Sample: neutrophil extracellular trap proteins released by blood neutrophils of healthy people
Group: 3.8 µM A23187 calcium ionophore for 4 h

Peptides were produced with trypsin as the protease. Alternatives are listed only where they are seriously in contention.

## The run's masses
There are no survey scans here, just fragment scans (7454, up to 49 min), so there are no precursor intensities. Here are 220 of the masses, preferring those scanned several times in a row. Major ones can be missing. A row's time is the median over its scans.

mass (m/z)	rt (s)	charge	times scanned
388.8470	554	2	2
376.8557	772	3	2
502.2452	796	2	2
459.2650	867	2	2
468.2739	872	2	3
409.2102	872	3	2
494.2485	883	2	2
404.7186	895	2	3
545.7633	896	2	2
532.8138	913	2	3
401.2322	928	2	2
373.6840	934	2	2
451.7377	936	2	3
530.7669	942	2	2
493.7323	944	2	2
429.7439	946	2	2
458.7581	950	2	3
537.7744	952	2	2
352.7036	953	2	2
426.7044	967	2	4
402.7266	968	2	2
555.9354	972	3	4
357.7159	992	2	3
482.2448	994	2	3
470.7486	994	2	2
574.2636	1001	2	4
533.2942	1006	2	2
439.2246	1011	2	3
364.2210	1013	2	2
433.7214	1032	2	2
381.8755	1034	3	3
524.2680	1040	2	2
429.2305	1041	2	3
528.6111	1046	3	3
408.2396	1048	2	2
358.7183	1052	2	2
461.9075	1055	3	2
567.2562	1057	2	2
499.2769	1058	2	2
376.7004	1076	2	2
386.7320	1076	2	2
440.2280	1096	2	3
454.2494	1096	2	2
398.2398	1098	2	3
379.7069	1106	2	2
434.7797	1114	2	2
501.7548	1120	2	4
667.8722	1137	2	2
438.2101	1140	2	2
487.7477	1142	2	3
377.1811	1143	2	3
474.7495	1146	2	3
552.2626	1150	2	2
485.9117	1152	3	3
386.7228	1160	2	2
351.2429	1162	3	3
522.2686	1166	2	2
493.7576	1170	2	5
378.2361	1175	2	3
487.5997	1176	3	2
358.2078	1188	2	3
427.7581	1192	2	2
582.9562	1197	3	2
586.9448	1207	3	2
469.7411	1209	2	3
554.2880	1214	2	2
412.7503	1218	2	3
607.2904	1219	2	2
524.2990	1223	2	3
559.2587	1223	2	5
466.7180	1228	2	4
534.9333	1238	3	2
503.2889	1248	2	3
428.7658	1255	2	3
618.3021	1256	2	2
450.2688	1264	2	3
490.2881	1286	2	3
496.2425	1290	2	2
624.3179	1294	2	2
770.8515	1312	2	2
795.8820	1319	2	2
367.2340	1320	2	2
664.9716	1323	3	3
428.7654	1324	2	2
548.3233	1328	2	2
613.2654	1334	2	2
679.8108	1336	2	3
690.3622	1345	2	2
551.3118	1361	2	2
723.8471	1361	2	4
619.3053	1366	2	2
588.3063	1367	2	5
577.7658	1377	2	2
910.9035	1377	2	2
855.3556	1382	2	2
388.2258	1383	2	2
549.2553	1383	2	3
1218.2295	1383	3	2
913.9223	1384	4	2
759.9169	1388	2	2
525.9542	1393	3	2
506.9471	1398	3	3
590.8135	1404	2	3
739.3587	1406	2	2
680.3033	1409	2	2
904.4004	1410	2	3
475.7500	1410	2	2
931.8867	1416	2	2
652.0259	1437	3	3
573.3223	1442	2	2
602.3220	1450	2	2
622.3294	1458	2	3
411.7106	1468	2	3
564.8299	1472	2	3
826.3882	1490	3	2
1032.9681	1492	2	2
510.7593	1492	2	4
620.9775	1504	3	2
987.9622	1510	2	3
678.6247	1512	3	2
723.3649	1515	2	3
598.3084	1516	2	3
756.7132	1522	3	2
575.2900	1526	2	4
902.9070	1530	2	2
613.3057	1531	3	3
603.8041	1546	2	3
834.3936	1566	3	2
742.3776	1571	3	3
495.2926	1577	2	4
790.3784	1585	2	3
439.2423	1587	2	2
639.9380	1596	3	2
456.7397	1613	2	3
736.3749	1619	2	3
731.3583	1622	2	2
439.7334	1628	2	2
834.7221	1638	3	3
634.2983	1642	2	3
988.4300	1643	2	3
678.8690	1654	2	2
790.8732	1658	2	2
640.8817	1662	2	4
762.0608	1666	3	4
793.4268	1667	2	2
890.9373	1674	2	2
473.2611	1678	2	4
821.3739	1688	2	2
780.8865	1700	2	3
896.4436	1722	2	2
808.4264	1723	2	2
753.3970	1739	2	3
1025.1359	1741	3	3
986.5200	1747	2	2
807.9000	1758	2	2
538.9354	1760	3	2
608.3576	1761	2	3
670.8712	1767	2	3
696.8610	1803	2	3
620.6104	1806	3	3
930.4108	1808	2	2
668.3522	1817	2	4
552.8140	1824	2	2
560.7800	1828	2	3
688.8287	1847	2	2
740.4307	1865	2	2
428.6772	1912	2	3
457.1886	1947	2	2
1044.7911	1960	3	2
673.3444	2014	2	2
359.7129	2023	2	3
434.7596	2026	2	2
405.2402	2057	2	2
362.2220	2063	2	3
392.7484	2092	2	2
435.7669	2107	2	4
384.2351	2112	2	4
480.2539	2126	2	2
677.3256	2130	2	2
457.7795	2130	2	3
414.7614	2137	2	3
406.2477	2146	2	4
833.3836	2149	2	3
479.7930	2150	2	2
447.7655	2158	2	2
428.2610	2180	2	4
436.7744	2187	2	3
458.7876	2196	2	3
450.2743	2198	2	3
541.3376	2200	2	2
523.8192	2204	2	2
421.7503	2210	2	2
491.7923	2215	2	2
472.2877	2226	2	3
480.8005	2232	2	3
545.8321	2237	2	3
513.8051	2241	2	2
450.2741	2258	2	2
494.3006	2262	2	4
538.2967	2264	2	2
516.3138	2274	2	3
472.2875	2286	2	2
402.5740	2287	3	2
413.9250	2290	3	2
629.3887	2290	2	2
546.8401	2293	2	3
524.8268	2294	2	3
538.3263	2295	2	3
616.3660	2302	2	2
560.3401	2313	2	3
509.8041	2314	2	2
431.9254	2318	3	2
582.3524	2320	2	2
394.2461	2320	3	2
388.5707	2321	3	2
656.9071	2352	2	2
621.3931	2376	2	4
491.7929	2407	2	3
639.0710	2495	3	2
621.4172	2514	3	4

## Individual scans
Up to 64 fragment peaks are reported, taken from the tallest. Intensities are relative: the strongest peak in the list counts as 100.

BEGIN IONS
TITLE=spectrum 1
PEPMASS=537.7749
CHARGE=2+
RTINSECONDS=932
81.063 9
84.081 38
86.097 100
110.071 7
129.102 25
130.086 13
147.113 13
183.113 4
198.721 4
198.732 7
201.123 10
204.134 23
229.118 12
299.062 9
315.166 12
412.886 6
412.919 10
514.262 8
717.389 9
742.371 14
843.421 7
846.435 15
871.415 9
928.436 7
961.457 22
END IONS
Peak assignments:
- y1+ +K, 147.113
- y2+ +G, 204.134
- y6+, 717.389
- y7+ +E, 846.435
- y8+ +D, 961.457
- b2+ +LD, 229.118
- b6+, 742.371
- b7+ +E, 871.415
- b8+ +G, 928.436
- y1-H2O+, 129.102
- y1-NH3+, 130.086
- y3-H2O+, 315.166
- a2+, 201.123
- a7+, 843.421
- DELR internal, 514.262
- imm K-NH3, 84.081
- imm L/I, 86.097
Best hit: LDELRDEGK
Probability: 0.99
From: Albumin (ALB, P02768)

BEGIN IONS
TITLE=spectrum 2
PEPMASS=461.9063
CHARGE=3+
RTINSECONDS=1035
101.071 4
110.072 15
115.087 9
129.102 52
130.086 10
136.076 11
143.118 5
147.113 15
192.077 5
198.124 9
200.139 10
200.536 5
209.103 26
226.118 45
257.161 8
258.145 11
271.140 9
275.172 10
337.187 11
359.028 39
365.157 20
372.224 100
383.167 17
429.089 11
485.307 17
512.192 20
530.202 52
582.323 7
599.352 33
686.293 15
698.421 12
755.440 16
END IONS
Peak assignments:
- y1+ +K, 147.113
- y2+ +Q, 275.172
- y3+ +P, 372.224
- y4+ +L, 485.307
- y5+ +N, 599.352
- y6+ +V, 698.421
- y7+ +G, 755.440
- b2+ +AH, 209.103
- b4+ +SS, 383.167
- b5+ +M[Oxidation], 530.202
- b7+ +VG, 686.293
- y1-H2O+, 129.102
- y1-NH3+, 130.086
- y2-H2O+, 257.161
- y2-NH3+, 258.145
- y5-NH3+, 582.323
- b4-H2O+, 365.157
- b5-H2O+, 512.192
- PQ-CO internal, 198.124
- PQ internal, 226.118
- GVN internal, 271.140
- imm Q, 101.071
- imm H, 110.072
Best hit: AHSSM[Oxidation]VGVNLPQK
Probability: 0.99
From: Phosphoglycerate kinase 1 (PGK1, P00558)

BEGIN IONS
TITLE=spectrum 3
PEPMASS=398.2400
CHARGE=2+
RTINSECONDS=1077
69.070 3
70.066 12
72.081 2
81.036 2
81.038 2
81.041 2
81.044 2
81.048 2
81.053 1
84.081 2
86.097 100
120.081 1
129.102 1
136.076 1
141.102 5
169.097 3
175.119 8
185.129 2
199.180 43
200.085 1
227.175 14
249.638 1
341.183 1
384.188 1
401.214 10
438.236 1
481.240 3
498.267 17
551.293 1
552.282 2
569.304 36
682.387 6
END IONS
Peak assignments:
- y1+ +R, 175.119
- y3+ +PE, 401.214
- y4+ +P, 498.267
- y4++, 249.638
- y5+ +A, 569.304
- y6+ +I, 682.387
- b2+ +II, 227.175
- y3-NH3+, 384.188
- y4-NH3+, 481.240
- y5-H2O+, 551.293
- y5-NH3+, 552.282
- a2+, 199.180
- AP-CO internal, 141.102
- AP internal, 169.097
- IA internal, 185.129
- imm P, 70.066
- imm L/I, 86.097
Best hit: IIAPPER
Probability: 0.98
From: Actin, cytoplasmic 2 (ACTG1, P63261) (or a close relative)

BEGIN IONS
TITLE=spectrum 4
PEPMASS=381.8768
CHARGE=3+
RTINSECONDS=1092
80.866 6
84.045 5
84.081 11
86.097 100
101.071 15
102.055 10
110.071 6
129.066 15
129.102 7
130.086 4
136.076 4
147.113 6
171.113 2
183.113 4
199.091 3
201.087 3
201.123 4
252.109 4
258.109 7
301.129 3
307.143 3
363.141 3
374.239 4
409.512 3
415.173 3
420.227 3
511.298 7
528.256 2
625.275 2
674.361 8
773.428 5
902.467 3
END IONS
Peak assignments:
- y1+ +K, 147.113
- y3+ +NL, 374.239
- y4+ +H, 511.298
- y5+ +Y, 674.361
- y6+ +V, 773.428
- y7+ +E, 902.467
- b2+ +IG, 171.113
- y1-H2O+, 129.102
- y1-NH3+, 130.086
- GA-CO internal, 101.071
- GA internal, 129.066
- AE internal, 201.087
- HN internal, 252.109
- GAE internal, 258.109
- YH internal, 301.129
- YHN internal, 415.173
- YHNL internal, 528.256
- imm E-H2O, 84.045
- imm K-NH3, 84.081
- imm L/I, 86.097
- imm E, 102.055
- imm H, 110.071
- imm Y, 136.076
Best hit: IGAEVYHNLK
Probability: 0.99
From: Alpha-enolase (ENO1, P06733)

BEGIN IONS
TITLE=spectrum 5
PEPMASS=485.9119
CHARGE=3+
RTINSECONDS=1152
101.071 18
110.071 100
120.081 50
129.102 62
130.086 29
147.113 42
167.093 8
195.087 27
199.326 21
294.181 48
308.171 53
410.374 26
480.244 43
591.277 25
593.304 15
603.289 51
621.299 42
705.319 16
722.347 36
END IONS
Peak assignments:
- y1+ +K, 147.113
- y2+ +F, 294.181
- y4+ +GE, 480.244
- y6+ +NQ, 722.347
- b3+ +LGH, 308.171
- b6+ +PDT, 621.299
- y1-H2O+, 129.102
- y1-NH3+, 130.086
- y5-NH3+, 591.277
- y6-NH3+, 705.319
- b6-H2O+, 603.289
- a6+, 593.304
- GH-CO internal, 167.093
- GH internal, 195.087
- imm Q, 101.071
- imm H, 110.071
- imm F, 120.081
Best hit: LGHPDTLNQGEFK
Probability: 0.99
From: Protein S100-A9 (S100A9, P06702)

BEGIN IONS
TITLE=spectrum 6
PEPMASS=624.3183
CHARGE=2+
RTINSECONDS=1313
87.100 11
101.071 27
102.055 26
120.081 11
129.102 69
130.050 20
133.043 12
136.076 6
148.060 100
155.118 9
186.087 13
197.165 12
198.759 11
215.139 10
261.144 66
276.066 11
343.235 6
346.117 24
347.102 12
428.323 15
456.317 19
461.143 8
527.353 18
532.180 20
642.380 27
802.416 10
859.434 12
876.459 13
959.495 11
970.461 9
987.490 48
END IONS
Peak assignments:
- y1+ +E, 148.060
- y2+ +L, 261.144
- b3+ +KIT, 343.235
- b4+ +I, 456.317
- b5+ +A, 527.353
- b6+ +D, 642.380
- b7+ +C[Carbamidomethyl], 802.416
- b8+ +G, 859.434
- b9+ +Q, 987.490
- y1-H2O+, 130.050
- b9-NH3+, 970.461
- a4+, 428.323
- a9+, 959.495
- GQ internal, 186.087
- IT internal, 215.139
- DC[Carbamidomethyl] internal, 276.066
- C[Carbamidomethyl]GQ internal, 346.117
- ADC[Carbamidomethyl] internal, 347.102
- DC[Carbamidomethyl]GQ internal, 461.143
- imm Q, 101.071
- imm E, 102.055
- imm C(cam), 133.043
Best hit: KITIADC[Carbamidomethyl]GQLE
Probability: 0.99
From: Peptidyl-prolyl cis-trans isomerase A (PPIA, P62937)

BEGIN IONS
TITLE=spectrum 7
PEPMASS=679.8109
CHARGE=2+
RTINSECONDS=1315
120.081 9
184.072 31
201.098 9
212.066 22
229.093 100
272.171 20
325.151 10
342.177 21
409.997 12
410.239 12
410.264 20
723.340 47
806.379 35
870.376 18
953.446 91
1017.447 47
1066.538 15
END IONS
Peak assignments:
- y2+ +PR, 272.171
- y6+, 723.340
- y7+ +M[Oxidation], 870.376
- y8+ +F, 1017.447
- b2+ +NN, 229.093
- b3+ +I, 342.177
- y7-CH4SO+, 806.379
- y8-CH4SO+, 953.446
- b2-NH3+, 212.066
- b3-NH3+, 325.151
- a2+, 201.098
- imm F, 120.081
Best hit: NNIFM[Oxidation]SNSYPR
Probability: 0.99
From: Myeloperoxidase (MPO, P05164)

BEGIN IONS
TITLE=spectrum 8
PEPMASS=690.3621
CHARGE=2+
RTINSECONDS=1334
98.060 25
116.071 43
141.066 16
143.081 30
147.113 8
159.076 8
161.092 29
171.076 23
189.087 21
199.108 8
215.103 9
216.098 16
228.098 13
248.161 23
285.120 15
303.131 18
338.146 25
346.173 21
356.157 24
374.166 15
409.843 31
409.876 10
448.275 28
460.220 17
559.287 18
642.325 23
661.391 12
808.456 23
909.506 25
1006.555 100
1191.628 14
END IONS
Peak assignments:
- y1+ +K, 147.113
- y2+ +T, 248.161
- y4+ +TV, 448.275
- y6+ +NV, 661.391
- y7+ +F, 808.456
- y8+ +T, 909.506
- y9+ +P, 1006.555
- y12+ +GGA, 1191.628
- b2+ +ST, 189.087
- b4+ +GG, 303.131
- b5+ +A, 374.166
- b2-H2O+, 171.076
- b3-H2O+, 228.098
- b4-H2O+, 285.120
- b5-H2O+, 356.157
- a2+, 161.092
- a5+, 346.173
- TG-H2O internal, 141.066
- TG internal, 159.076
- PT internal, 199.108
- TGG internal, 216.098
- PTFN internal, 460.220
- PTFNV internal, 559.287
Best hit: STGGAPTFNVTVTK
Probability: 0.99
From: Profilin-1 (PFN1, P07737)

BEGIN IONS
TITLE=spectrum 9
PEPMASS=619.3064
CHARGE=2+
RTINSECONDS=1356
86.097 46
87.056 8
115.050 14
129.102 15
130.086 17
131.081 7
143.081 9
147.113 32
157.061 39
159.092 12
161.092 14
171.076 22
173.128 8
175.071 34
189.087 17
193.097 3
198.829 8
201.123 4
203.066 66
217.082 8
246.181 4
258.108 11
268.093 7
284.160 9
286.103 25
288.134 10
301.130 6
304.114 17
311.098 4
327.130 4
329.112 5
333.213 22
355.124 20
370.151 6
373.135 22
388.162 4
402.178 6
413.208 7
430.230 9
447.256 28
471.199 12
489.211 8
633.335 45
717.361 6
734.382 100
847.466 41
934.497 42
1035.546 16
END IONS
Peak assignments:
- y1+ +K, 147.113
- y2+ +V, 246.181
- y3+ +S, 333.213
- y4+ +N, 447.256
- y5+ +W, 633.335
- y6+ +T, 734.382
- y7+ +L, 847.466
- y8+ +S, 934.497
- y9+ +T, 1035.546
- b2+ +SD, 203.066
- b3+ +T, 304.114
- y1-H2O+, 129.102
- y1-NH3+, 130.086
- y4-NH3+, 430.230
- y6-NH3+, 717.361
- b3-H2O+, 286.103
- b4-H2O+, 373.135
- a2+, 175.071
- TS-CO internal, 161.092
- TS-H2O internal, 171.076
- SL-CO internal, 173.128
- TS internal, 189.087
- SL internal, 201.123
- DT internal, 217.082
- TW internal, 288.134
- WN internal, 301.130
- WNS-H2O internal, 370.151
- WNS internal, 388.162
- TWN internal, 402.178
- TWNS internal, 489.211
- imm L/I, 86.097
- imm N, 87.056
- imm W, 159.092
Best hit: SDTSLTWNSVK
Probability: 0.99
From: Lactotransferrin (LTF, P02788)

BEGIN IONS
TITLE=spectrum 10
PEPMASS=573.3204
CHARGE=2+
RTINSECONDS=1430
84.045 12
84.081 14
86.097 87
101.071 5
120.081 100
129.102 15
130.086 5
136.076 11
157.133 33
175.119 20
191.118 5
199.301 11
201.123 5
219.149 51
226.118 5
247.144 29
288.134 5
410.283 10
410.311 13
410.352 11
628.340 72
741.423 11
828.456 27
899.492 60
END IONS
Peak assignments:
- y1+ +R, 175.119
- y5+, 628.340
- y6+ +L, 741.423
- y7+ +S, 828.456
- y8+ +A, 899.492
- b2+ +VF, 247.144
- a2+, 219.149
- SL internal, 201.123
- PQ internal, 226.118
- imm E-H2O, 84.045
- imm L/I, 86.097
- imm Q, 101.071
- imm F, 120.081
Best hit: VFASLPQVER
Probability: 0.99
From: WD repeat-containing protein 1 (WDR1, O75083)

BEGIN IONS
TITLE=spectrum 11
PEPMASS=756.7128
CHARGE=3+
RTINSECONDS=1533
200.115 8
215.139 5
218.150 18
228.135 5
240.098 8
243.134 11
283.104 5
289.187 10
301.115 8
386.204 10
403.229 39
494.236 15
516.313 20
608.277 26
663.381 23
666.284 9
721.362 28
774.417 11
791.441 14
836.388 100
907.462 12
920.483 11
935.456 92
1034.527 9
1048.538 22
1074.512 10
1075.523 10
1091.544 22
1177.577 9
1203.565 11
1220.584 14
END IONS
Peak assignments:
- y2+ +AK, 218.150
- y3+ +A, 289.187
- y4+ +N, 403.229
- y5+ +I, 516.313
- y6+ +F, 663.381
- y7+ +Q, 791.441
- y8+ +E, 920.483
- y9+ +N, 1034.527
- y10+ +G, 1091.544
- y11+ +E, 1220.584
- b2+ +[Carbamidomethyl]-LG, 228.135
- b4+ +EH, 494.236
- b5+ +N, 608.277
- b6+ +I, 721.362
- b7+ +D, 836.388
- b8+ +V, 935.456
- b9+ +L, 1048.538
- b10+ +E, 1177.577
- y4-NH3+, 386.204
- y7-NH3+, 774.417
- y10-NH3+, 1074.512
- y11-NH3+, 1203.565
- a8+, 907.462
- LE-CO internal, 215.139
- LE internal, 243.134
- EGN-H2O internal, 283.104
- EGN internal, 301.115
- y10-NH3+ isotope, 1075.523
Best hit: [Carbamidomethyl]-LGEHNIDVLEGNEQFINAAK
Probability: 0.70
Also possible: another sequence or form, 0.30
From: Trypsin (P00761, Sus scrofa), a common contaminant, if the peptide is right

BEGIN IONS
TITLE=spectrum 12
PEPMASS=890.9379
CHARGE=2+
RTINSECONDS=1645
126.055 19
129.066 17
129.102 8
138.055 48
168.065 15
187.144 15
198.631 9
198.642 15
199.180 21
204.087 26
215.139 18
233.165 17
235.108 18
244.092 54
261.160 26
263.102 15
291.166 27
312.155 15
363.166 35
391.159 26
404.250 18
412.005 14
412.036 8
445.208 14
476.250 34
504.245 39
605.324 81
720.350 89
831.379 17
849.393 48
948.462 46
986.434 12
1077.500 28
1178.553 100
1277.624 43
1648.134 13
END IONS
Peak assignments:
- y3+ +GSK, 291.166
- y4+ +L, 404.250
- y7+ +GGS, 605.324
- y8+ +N[Deamidated], 720.350
- y9+ +E, 849.393
- y10+ +V, 948.462
- y11+ +E, 1077.500
- y12+ +T, 1178.553
- y13+ +V, 1277.624
- b2+ +GA, 129.066
- b3+ +D, 244.092
- b4+ +F, 391.159
- b5+ +L, 504.245
- y1-H2O+, 129.102
- y9-H2O+, 831.379
- a4+, 363.166
- a5+, 476.250
- FL-CO internal, 233.165
- DF-CO internal, 235.108
- FL internal, 261.160
- DF internal, 263.102
Best hit: GADFLVTEVEN[Deamidated]GGSLGSK
Probability: 0.90
From: Pyruvate kinase PKM (PKM, P14618)

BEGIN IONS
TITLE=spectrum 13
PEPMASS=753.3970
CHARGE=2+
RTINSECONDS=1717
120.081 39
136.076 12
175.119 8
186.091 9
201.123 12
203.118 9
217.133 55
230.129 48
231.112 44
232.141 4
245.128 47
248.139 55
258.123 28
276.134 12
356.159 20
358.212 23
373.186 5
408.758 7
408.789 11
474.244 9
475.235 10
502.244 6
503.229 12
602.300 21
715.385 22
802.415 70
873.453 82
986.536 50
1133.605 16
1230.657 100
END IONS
Peak assignments:
- y1+ +R, 175.119
- y2+ +G, 232.141
- y4+ +NQ, 474.244
- y5+ +Q, 602.300
- y6+ +I, 715.385
- y7+ +S, 802.415
- y8+ +A, 873.453
- y9+ +L, 986.536
- y10+ +F, 1133.605
- y11+ +P, 1230.657
- b2+ +QF, 276.134
- b3+ +P, 373.186
- b2-H2O+, 258.123
- b3-NH3+, 356.159
- b4-H2O+, 502.244
- b4-NH3+, 503.229
- a2+, 248.139
- SI internal, 201.123
- FP-CO internal, 217.133
- FP internal, 245.128
- PFL internal, 358.212
- imm F, 120.081
Best hit: QFPFLASIQNQGR
Probability: 0.99
From: Azurocidin (AZU1, P20160)

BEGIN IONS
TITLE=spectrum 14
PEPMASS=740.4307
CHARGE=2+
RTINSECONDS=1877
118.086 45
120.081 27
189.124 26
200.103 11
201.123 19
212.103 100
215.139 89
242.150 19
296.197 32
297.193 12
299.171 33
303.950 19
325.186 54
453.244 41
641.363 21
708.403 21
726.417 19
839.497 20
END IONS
Peak assignments:
- y1+ +V, 118.086
- y2+ +A, 189.124
- y6+, 641.363
- b2+ +VT, 201.123
- b8+, 726.417
- b9+ +L, 839.497
- y3-H2O+, 299.171
- b3-H2O+, 296.197
- b8-H2O+, 708.403
- LPN internal, 325.186
- PNIQ internal, 453.244
Best hit: VTIAQGGVLPNIQAV
Probability: 0.90
From: Histone H2AX (H2AX, P16104) (or a close relative)

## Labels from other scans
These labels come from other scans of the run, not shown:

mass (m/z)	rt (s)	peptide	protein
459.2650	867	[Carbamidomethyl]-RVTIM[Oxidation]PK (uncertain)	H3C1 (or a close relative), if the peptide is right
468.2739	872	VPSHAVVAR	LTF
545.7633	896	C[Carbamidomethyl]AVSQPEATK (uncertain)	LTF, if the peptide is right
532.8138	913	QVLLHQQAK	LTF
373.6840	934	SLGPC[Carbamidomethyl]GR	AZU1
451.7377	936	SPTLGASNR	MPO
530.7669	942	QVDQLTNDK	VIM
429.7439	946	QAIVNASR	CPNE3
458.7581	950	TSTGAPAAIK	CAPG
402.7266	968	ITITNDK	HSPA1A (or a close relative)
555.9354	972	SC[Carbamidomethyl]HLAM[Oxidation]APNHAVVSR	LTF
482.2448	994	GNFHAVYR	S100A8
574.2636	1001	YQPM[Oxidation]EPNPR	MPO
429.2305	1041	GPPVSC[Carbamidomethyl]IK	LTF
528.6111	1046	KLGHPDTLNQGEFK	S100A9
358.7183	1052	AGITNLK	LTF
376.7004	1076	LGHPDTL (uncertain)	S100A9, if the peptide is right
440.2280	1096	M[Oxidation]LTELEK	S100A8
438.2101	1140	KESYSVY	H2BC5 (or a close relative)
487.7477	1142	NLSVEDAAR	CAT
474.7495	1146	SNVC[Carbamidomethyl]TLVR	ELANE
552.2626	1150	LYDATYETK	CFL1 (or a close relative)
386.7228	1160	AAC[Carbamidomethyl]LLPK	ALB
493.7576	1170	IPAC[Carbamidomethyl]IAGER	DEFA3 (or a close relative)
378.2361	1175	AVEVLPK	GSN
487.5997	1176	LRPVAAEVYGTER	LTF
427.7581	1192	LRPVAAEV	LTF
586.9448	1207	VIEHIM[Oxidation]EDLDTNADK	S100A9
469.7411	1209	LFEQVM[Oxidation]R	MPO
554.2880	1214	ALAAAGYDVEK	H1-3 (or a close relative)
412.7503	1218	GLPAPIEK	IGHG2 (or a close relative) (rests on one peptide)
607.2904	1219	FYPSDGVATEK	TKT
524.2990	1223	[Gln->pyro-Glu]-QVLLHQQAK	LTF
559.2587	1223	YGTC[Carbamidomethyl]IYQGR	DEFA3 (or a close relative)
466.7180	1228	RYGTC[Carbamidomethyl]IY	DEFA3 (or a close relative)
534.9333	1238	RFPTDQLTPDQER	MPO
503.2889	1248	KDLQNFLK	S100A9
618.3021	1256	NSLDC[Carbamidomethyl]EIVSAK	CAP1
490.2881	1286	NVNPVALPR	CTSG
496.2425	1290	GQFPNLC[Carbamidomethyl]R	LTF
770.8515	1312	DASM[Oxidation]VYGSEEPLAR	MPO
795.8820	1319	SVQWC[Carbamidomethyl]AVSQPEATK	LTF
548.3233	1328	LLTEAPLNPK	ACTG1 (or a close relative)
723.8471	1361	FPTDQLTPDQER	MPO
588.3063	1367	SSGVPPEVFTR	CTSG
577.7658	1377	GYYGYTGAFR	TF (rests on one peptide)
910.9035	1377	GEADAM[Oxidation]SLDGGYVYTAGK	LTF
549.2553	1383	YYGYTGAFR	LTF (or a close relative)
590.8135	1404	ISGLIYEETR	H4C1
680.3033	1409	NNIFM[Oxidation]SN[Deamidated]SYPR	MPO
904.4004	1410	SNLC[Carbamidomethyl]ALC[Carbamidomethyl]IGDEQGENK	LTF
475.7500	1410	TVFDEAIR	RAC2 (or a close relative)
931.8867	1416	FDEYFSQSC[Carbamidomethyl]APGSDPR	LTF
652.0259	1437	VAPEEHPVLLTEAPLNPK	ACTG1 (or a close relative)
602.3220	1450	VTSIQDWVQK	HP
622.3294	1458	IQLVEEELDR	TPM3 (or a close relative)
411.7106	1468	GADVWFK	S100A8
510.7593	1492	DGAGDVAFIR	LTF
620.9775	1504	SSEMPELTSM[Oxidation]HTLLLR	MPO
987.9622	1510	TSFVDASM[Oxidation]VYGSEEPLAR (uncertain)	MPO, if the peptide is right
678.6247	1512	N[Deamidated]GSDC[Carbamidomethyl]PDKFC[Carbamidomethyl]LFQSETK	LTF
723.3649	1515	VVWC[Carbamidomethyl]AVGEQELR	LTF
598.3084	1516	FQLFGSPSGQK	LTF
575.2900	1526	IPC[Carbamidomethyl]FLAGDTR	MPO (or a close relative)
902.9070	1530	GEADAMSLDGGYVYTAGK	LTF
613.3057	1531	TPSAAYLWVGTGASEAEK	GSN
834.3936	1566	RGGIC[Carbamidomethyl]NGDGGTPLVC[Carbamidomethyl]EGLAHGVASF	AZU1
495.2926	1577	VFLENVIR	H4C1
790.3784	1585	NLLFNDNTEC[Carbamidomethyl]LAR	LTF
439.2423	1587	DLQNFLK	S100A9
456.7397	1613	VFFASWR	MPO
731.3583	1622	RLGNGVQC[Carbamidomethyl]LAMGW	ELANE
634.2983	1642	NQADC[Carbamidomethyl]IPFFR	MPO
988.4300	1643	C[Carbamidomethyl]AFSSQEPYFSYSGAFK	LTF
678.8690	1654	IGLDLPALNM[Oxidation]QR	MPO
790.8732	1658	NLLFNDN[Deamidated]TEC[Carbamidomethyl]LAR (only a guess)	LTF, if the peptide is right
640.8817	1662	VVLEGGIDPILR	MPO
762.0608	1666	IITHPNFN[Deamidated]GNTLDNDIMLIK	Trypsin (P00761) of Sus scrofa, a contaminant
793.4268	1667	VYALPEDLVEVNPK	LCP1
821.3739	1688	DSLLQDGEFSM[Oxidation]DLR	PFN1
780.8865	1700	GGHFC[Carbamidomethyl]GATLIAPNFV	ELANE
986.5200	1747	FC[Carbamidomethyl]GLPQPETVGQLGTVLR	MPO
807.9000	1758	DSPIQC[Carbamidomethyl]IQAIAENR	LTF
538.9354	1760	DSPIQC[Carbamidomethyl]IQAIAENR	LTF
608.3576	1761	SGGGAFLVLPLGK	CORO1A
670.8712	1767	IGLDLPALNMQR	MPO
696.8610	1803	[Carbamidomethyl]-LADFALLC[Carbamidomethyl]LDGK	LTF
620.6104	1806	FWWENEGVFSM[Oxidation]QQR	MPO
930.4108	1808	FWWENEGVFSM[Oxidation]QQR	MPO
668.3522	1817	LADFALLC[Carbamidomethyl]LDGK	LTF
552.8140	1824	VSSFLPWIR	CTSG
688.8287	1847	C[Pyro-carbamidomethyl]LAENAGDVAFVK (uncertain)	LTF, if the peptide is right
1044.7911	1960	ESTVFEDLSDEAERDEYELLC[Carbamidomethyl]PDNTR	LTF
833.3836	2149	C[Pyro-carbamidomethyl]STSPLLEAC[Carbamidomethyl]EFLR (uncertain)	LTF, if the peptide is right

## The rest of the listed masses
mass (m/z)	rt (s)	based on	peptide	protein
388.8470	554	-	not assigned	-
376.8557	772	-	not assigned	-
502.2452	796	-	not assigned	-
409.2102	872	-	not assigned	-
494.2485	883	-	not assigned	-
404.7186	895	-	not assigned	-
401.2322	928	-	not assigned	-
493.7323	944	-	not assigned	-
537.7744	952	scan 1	LDELRDEGK	ALB
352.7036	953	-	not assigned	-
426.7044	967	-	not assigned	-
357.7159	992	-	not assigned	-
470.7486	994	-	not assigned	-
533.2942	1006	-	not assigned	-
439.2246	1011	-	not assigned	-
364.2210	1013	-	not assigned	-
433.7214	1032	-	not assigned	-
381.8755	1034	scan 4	IGAEVYHNLK	ENO1
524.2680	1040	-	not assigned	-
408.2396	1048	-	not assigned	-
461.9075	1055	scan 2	AHSSM[Oxidation]VGVNLPQK	PGK1
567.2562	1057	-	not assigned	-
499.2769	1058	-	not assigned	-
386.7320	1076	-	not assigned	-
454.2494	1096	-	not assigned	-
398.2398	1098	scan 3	IIAPPER	ACTG1 (or a close relative)
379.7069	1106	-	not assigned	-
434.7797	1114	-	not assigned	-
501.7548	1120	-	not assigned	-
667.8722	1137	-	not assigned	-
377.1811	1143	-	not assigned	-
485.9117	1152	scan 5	LGHPDTLNQGEFK	S100A9
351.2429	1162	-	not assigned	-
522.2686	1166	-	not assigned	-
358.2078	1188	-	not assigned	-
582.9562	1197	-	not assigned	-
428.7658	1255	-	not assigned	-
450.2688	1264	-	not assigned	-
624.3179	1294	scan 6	KITIADC[Carbamidomethyl]GQLE	PPIA
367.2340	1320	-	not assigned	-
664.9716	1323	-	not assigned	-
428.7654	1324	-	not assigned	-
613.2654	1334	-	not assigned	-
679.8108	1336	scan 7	NNIFM[Oxidation]SNSYPR	MPO
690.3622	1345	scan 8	STGGAPTFNVTVTK	PFN1
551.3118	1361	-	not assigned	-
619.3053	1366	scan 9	SDTSLTWNSVK	LTF
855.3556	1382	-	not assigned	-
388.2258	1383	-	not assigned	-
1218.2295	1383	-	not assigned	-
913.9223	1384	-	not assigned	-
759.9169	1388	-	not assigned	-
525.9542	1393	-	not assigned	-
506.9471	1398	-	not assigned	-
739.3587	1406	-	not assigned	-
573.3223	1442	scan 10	VFASLPQVER	WDR1
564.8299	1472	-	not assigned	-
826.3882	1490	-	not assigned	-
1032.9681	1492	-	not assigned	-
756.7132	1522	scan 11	[Carbamidomethyl]-LGEHNIDVLEGNEQFINAAK (uncertain)	Trypsin (P00761) of Sus scrofa, a contaminant, if the peptide is right
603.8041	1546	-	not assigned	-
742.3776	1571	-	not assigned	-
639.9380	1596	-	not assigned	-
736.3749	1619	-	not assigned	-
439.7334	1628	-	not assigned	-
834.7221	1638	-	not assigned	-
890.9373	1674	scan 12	GADFLVTEVEN[Deamidated]GGSLGSK	PKM
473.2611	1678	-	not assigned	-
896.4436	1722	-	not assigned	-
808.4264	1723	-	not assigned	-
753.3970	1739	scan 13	QFPFLASIQNQGR	AZU1
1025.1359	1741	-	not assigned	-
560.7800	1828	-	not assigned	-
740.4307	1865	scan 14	VTIAQGGVLPNIQAV	H2AX (or a close relative)
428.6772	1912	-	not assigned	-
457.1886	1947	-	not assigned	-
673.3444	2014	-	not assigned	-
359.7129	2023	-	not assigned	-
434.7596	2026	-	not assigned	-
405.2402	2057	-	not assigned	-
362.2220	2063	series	probably a PEG-type polymer or detergent, in a series with steps of C2H4O	-
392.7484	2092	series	probably a PEG-type polymer or detergent, in a series with steps of C2H4O	-
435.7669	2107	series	probably a PEG-type polymer or detergent, in a series with steps of C2H4O	-
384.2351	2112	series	probably a PEG-type polymer or detergent, in a series with steps of C2H4O	-
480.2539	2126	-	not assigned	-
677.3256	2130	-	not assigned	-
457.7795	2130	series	probably a PEG-type polymer or detergent, in a series with steps of C2H4O	-
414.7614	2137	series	probably a PEG-type polymer or detergent, in a series with steps of C2H4O	-
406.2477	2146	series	probably a PEG-type polymer or detergent, in a series with steps of C2H4O	-
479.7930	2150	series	probably a PEG-type polymer or detergent, in a series with steps of C2H4O	-
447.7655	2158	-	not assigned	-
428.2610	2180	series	probably a PEG-type polymer or detergent, in a series with steps of C2H4O	-
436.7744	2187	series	probably a PEG-type polymer or detergent, in a series with steps of C2H4O	-
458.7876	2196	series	probably a PEG-type polymer or detergent, in a series with steps of C2H4O	-
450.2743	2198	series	probably a PEG-type polymer or detergent, in a series with steps of C2H4O	-
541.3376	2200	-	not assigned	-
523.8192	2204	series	probably a PEG-type polymer or detergent, in a series with steps of C2H4O	-
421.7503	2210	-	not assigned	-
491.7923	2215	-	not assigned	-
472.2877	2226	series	probably a PEG-type polymer or detergent, in a series with steps of C2H4O	-
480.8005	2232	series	probably a PEG-type polymer or detergent, in a series with steps of C2H4O	-
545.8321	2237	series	probably a PEG-type polymer or detergent, in a series with steps of C2H4O	-
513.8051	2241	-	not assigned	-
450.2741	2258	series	probably a PEG-type polymer or detergent, in a series with steps of C2H4O	-
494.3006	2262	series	probably a PEG-type polymer or detergent, in a series with steps of C2H4O	-
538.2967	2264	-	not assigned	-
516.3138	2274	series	probably a PEG-type polymer or detergent, in a series with steps of C2H4O	-
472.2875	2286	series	probably a PEG-type polymer or detergent, in a series with steps of C2H4O	-
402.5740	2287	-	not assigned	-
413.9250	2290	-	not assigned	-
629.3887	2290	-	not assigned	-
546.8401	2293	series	probably a PEG-type polymer or detergent, in a series with steps of C2H4O	-
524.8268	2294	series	probably a PEG-type polymer or detergent, in a series with steps of C2H4O	-
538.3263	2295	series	probably a PEG-type polymer or detergent, in a series with steps of C2H4O	-
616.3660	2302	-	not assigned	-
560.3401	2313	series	probably a PEG-type polymer or detergent, in a series with steps of C2H4O	-
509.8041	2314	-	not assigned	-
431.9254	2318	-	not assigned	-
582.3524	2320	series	probably a PEG-type polymer or detergent, in a series with steps of C2H4O	-
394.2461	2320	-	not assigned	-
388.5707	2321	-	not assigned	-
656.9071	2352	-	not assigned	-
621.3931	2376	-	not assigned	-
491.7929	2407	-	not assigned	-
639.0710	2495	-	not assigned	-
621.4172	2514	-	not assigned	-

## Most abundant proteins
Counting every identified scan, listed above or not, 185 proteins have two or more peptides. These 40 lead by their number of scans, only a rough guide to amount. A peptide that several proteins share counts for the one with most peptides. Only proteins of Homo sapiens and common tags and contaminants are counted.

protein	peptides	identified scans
Lactotransferrin (LTF, P02788)	107	180
Myeloperoxidase (MPO, P05164)	86	171
Actin, cytoplasmic 2 (ACTG1, P63261)	51	86
Myosin-9 (MYH9, P35579)	62	75
Cathepsin G (CTSG, P08311)	36	55
Complement C3 (C3, P01024)	47	51
Azurocidin (AZU1, P20160)	33	47
Neutrophil elastase (ELANE, P08246)	27	42
Albumin (ALB, P02768)	30	38
Filamin-A (FLNA, P21333)	36	36
Protein S100-A9 (S100A9, P06702)	21	35
Trypsin (P00761, Sus scrofa), a common contaminant	16	35
Plastin-2 (LCP1, P13796)	25	30
Moesin (MSN, P26038)	27	28
Gelsolin (GSN, P06396)	23	28
Histone H4 (H4C1, P62805)	18	28
Alpha-enolase (ENO1, P06733)	23	26
Ceruloplasmin (CP, P00450)	23	26
Transketolase (TKT, P29401)	22	26
Glyceraldehyde-3-phosphate dehydrogenase (GAPDH, P04406)	19	26
Pyruvate kinase PKM (PKM, P14618)	24	25
Vimentin (VIM, P08670)	22	24
Adenylyl cyclase-associated protein 1 (CAP1, Q01518)	19	24
Coronin-1A (CORO1A, P31146)	21	23
Protein S100-A8 (S100A8, P05109)	11	22
Annexin A3 (ANXA3, P12429)	19	21
Neutrophil gelatinase-associated lipocalin (LCN2, P80188)	15	21
Histone H2B type 1-D (H2BC5, P58876) (or a close relative)	12	21
Phosphoglycerate kinase 1 (PGK1, P00558)	17	20
Leukocyte elastase inhibitor (SERPINB1, P30740)	16	20
Lysozyme C (LYZ, P61626)	14	20
Profilin-1 (PFN1, P07737)	13	19
Neutrophil defensin 3 (DEFA3, P59666) (or a close relative)	7	19
Annexin A1 (ANXA1, P04083)	17	18
Fructose-bisphosphate aldolase A (ALDOA, P04075)	14	16
Cofilin-1 (CFL1, P23528)	13	16
Heat shock 70 kDa protein 1A (HSPA1A, P0DMV8)	15	15
Leukotriene A-4 hydrolase (LTA4H, P09960)	14	15
Glutathione S-transferase P (GSTP1, P09211)	14	15
Peptidyl-prolyl cis-trans isomerase A (PPIA, P62937)	11	15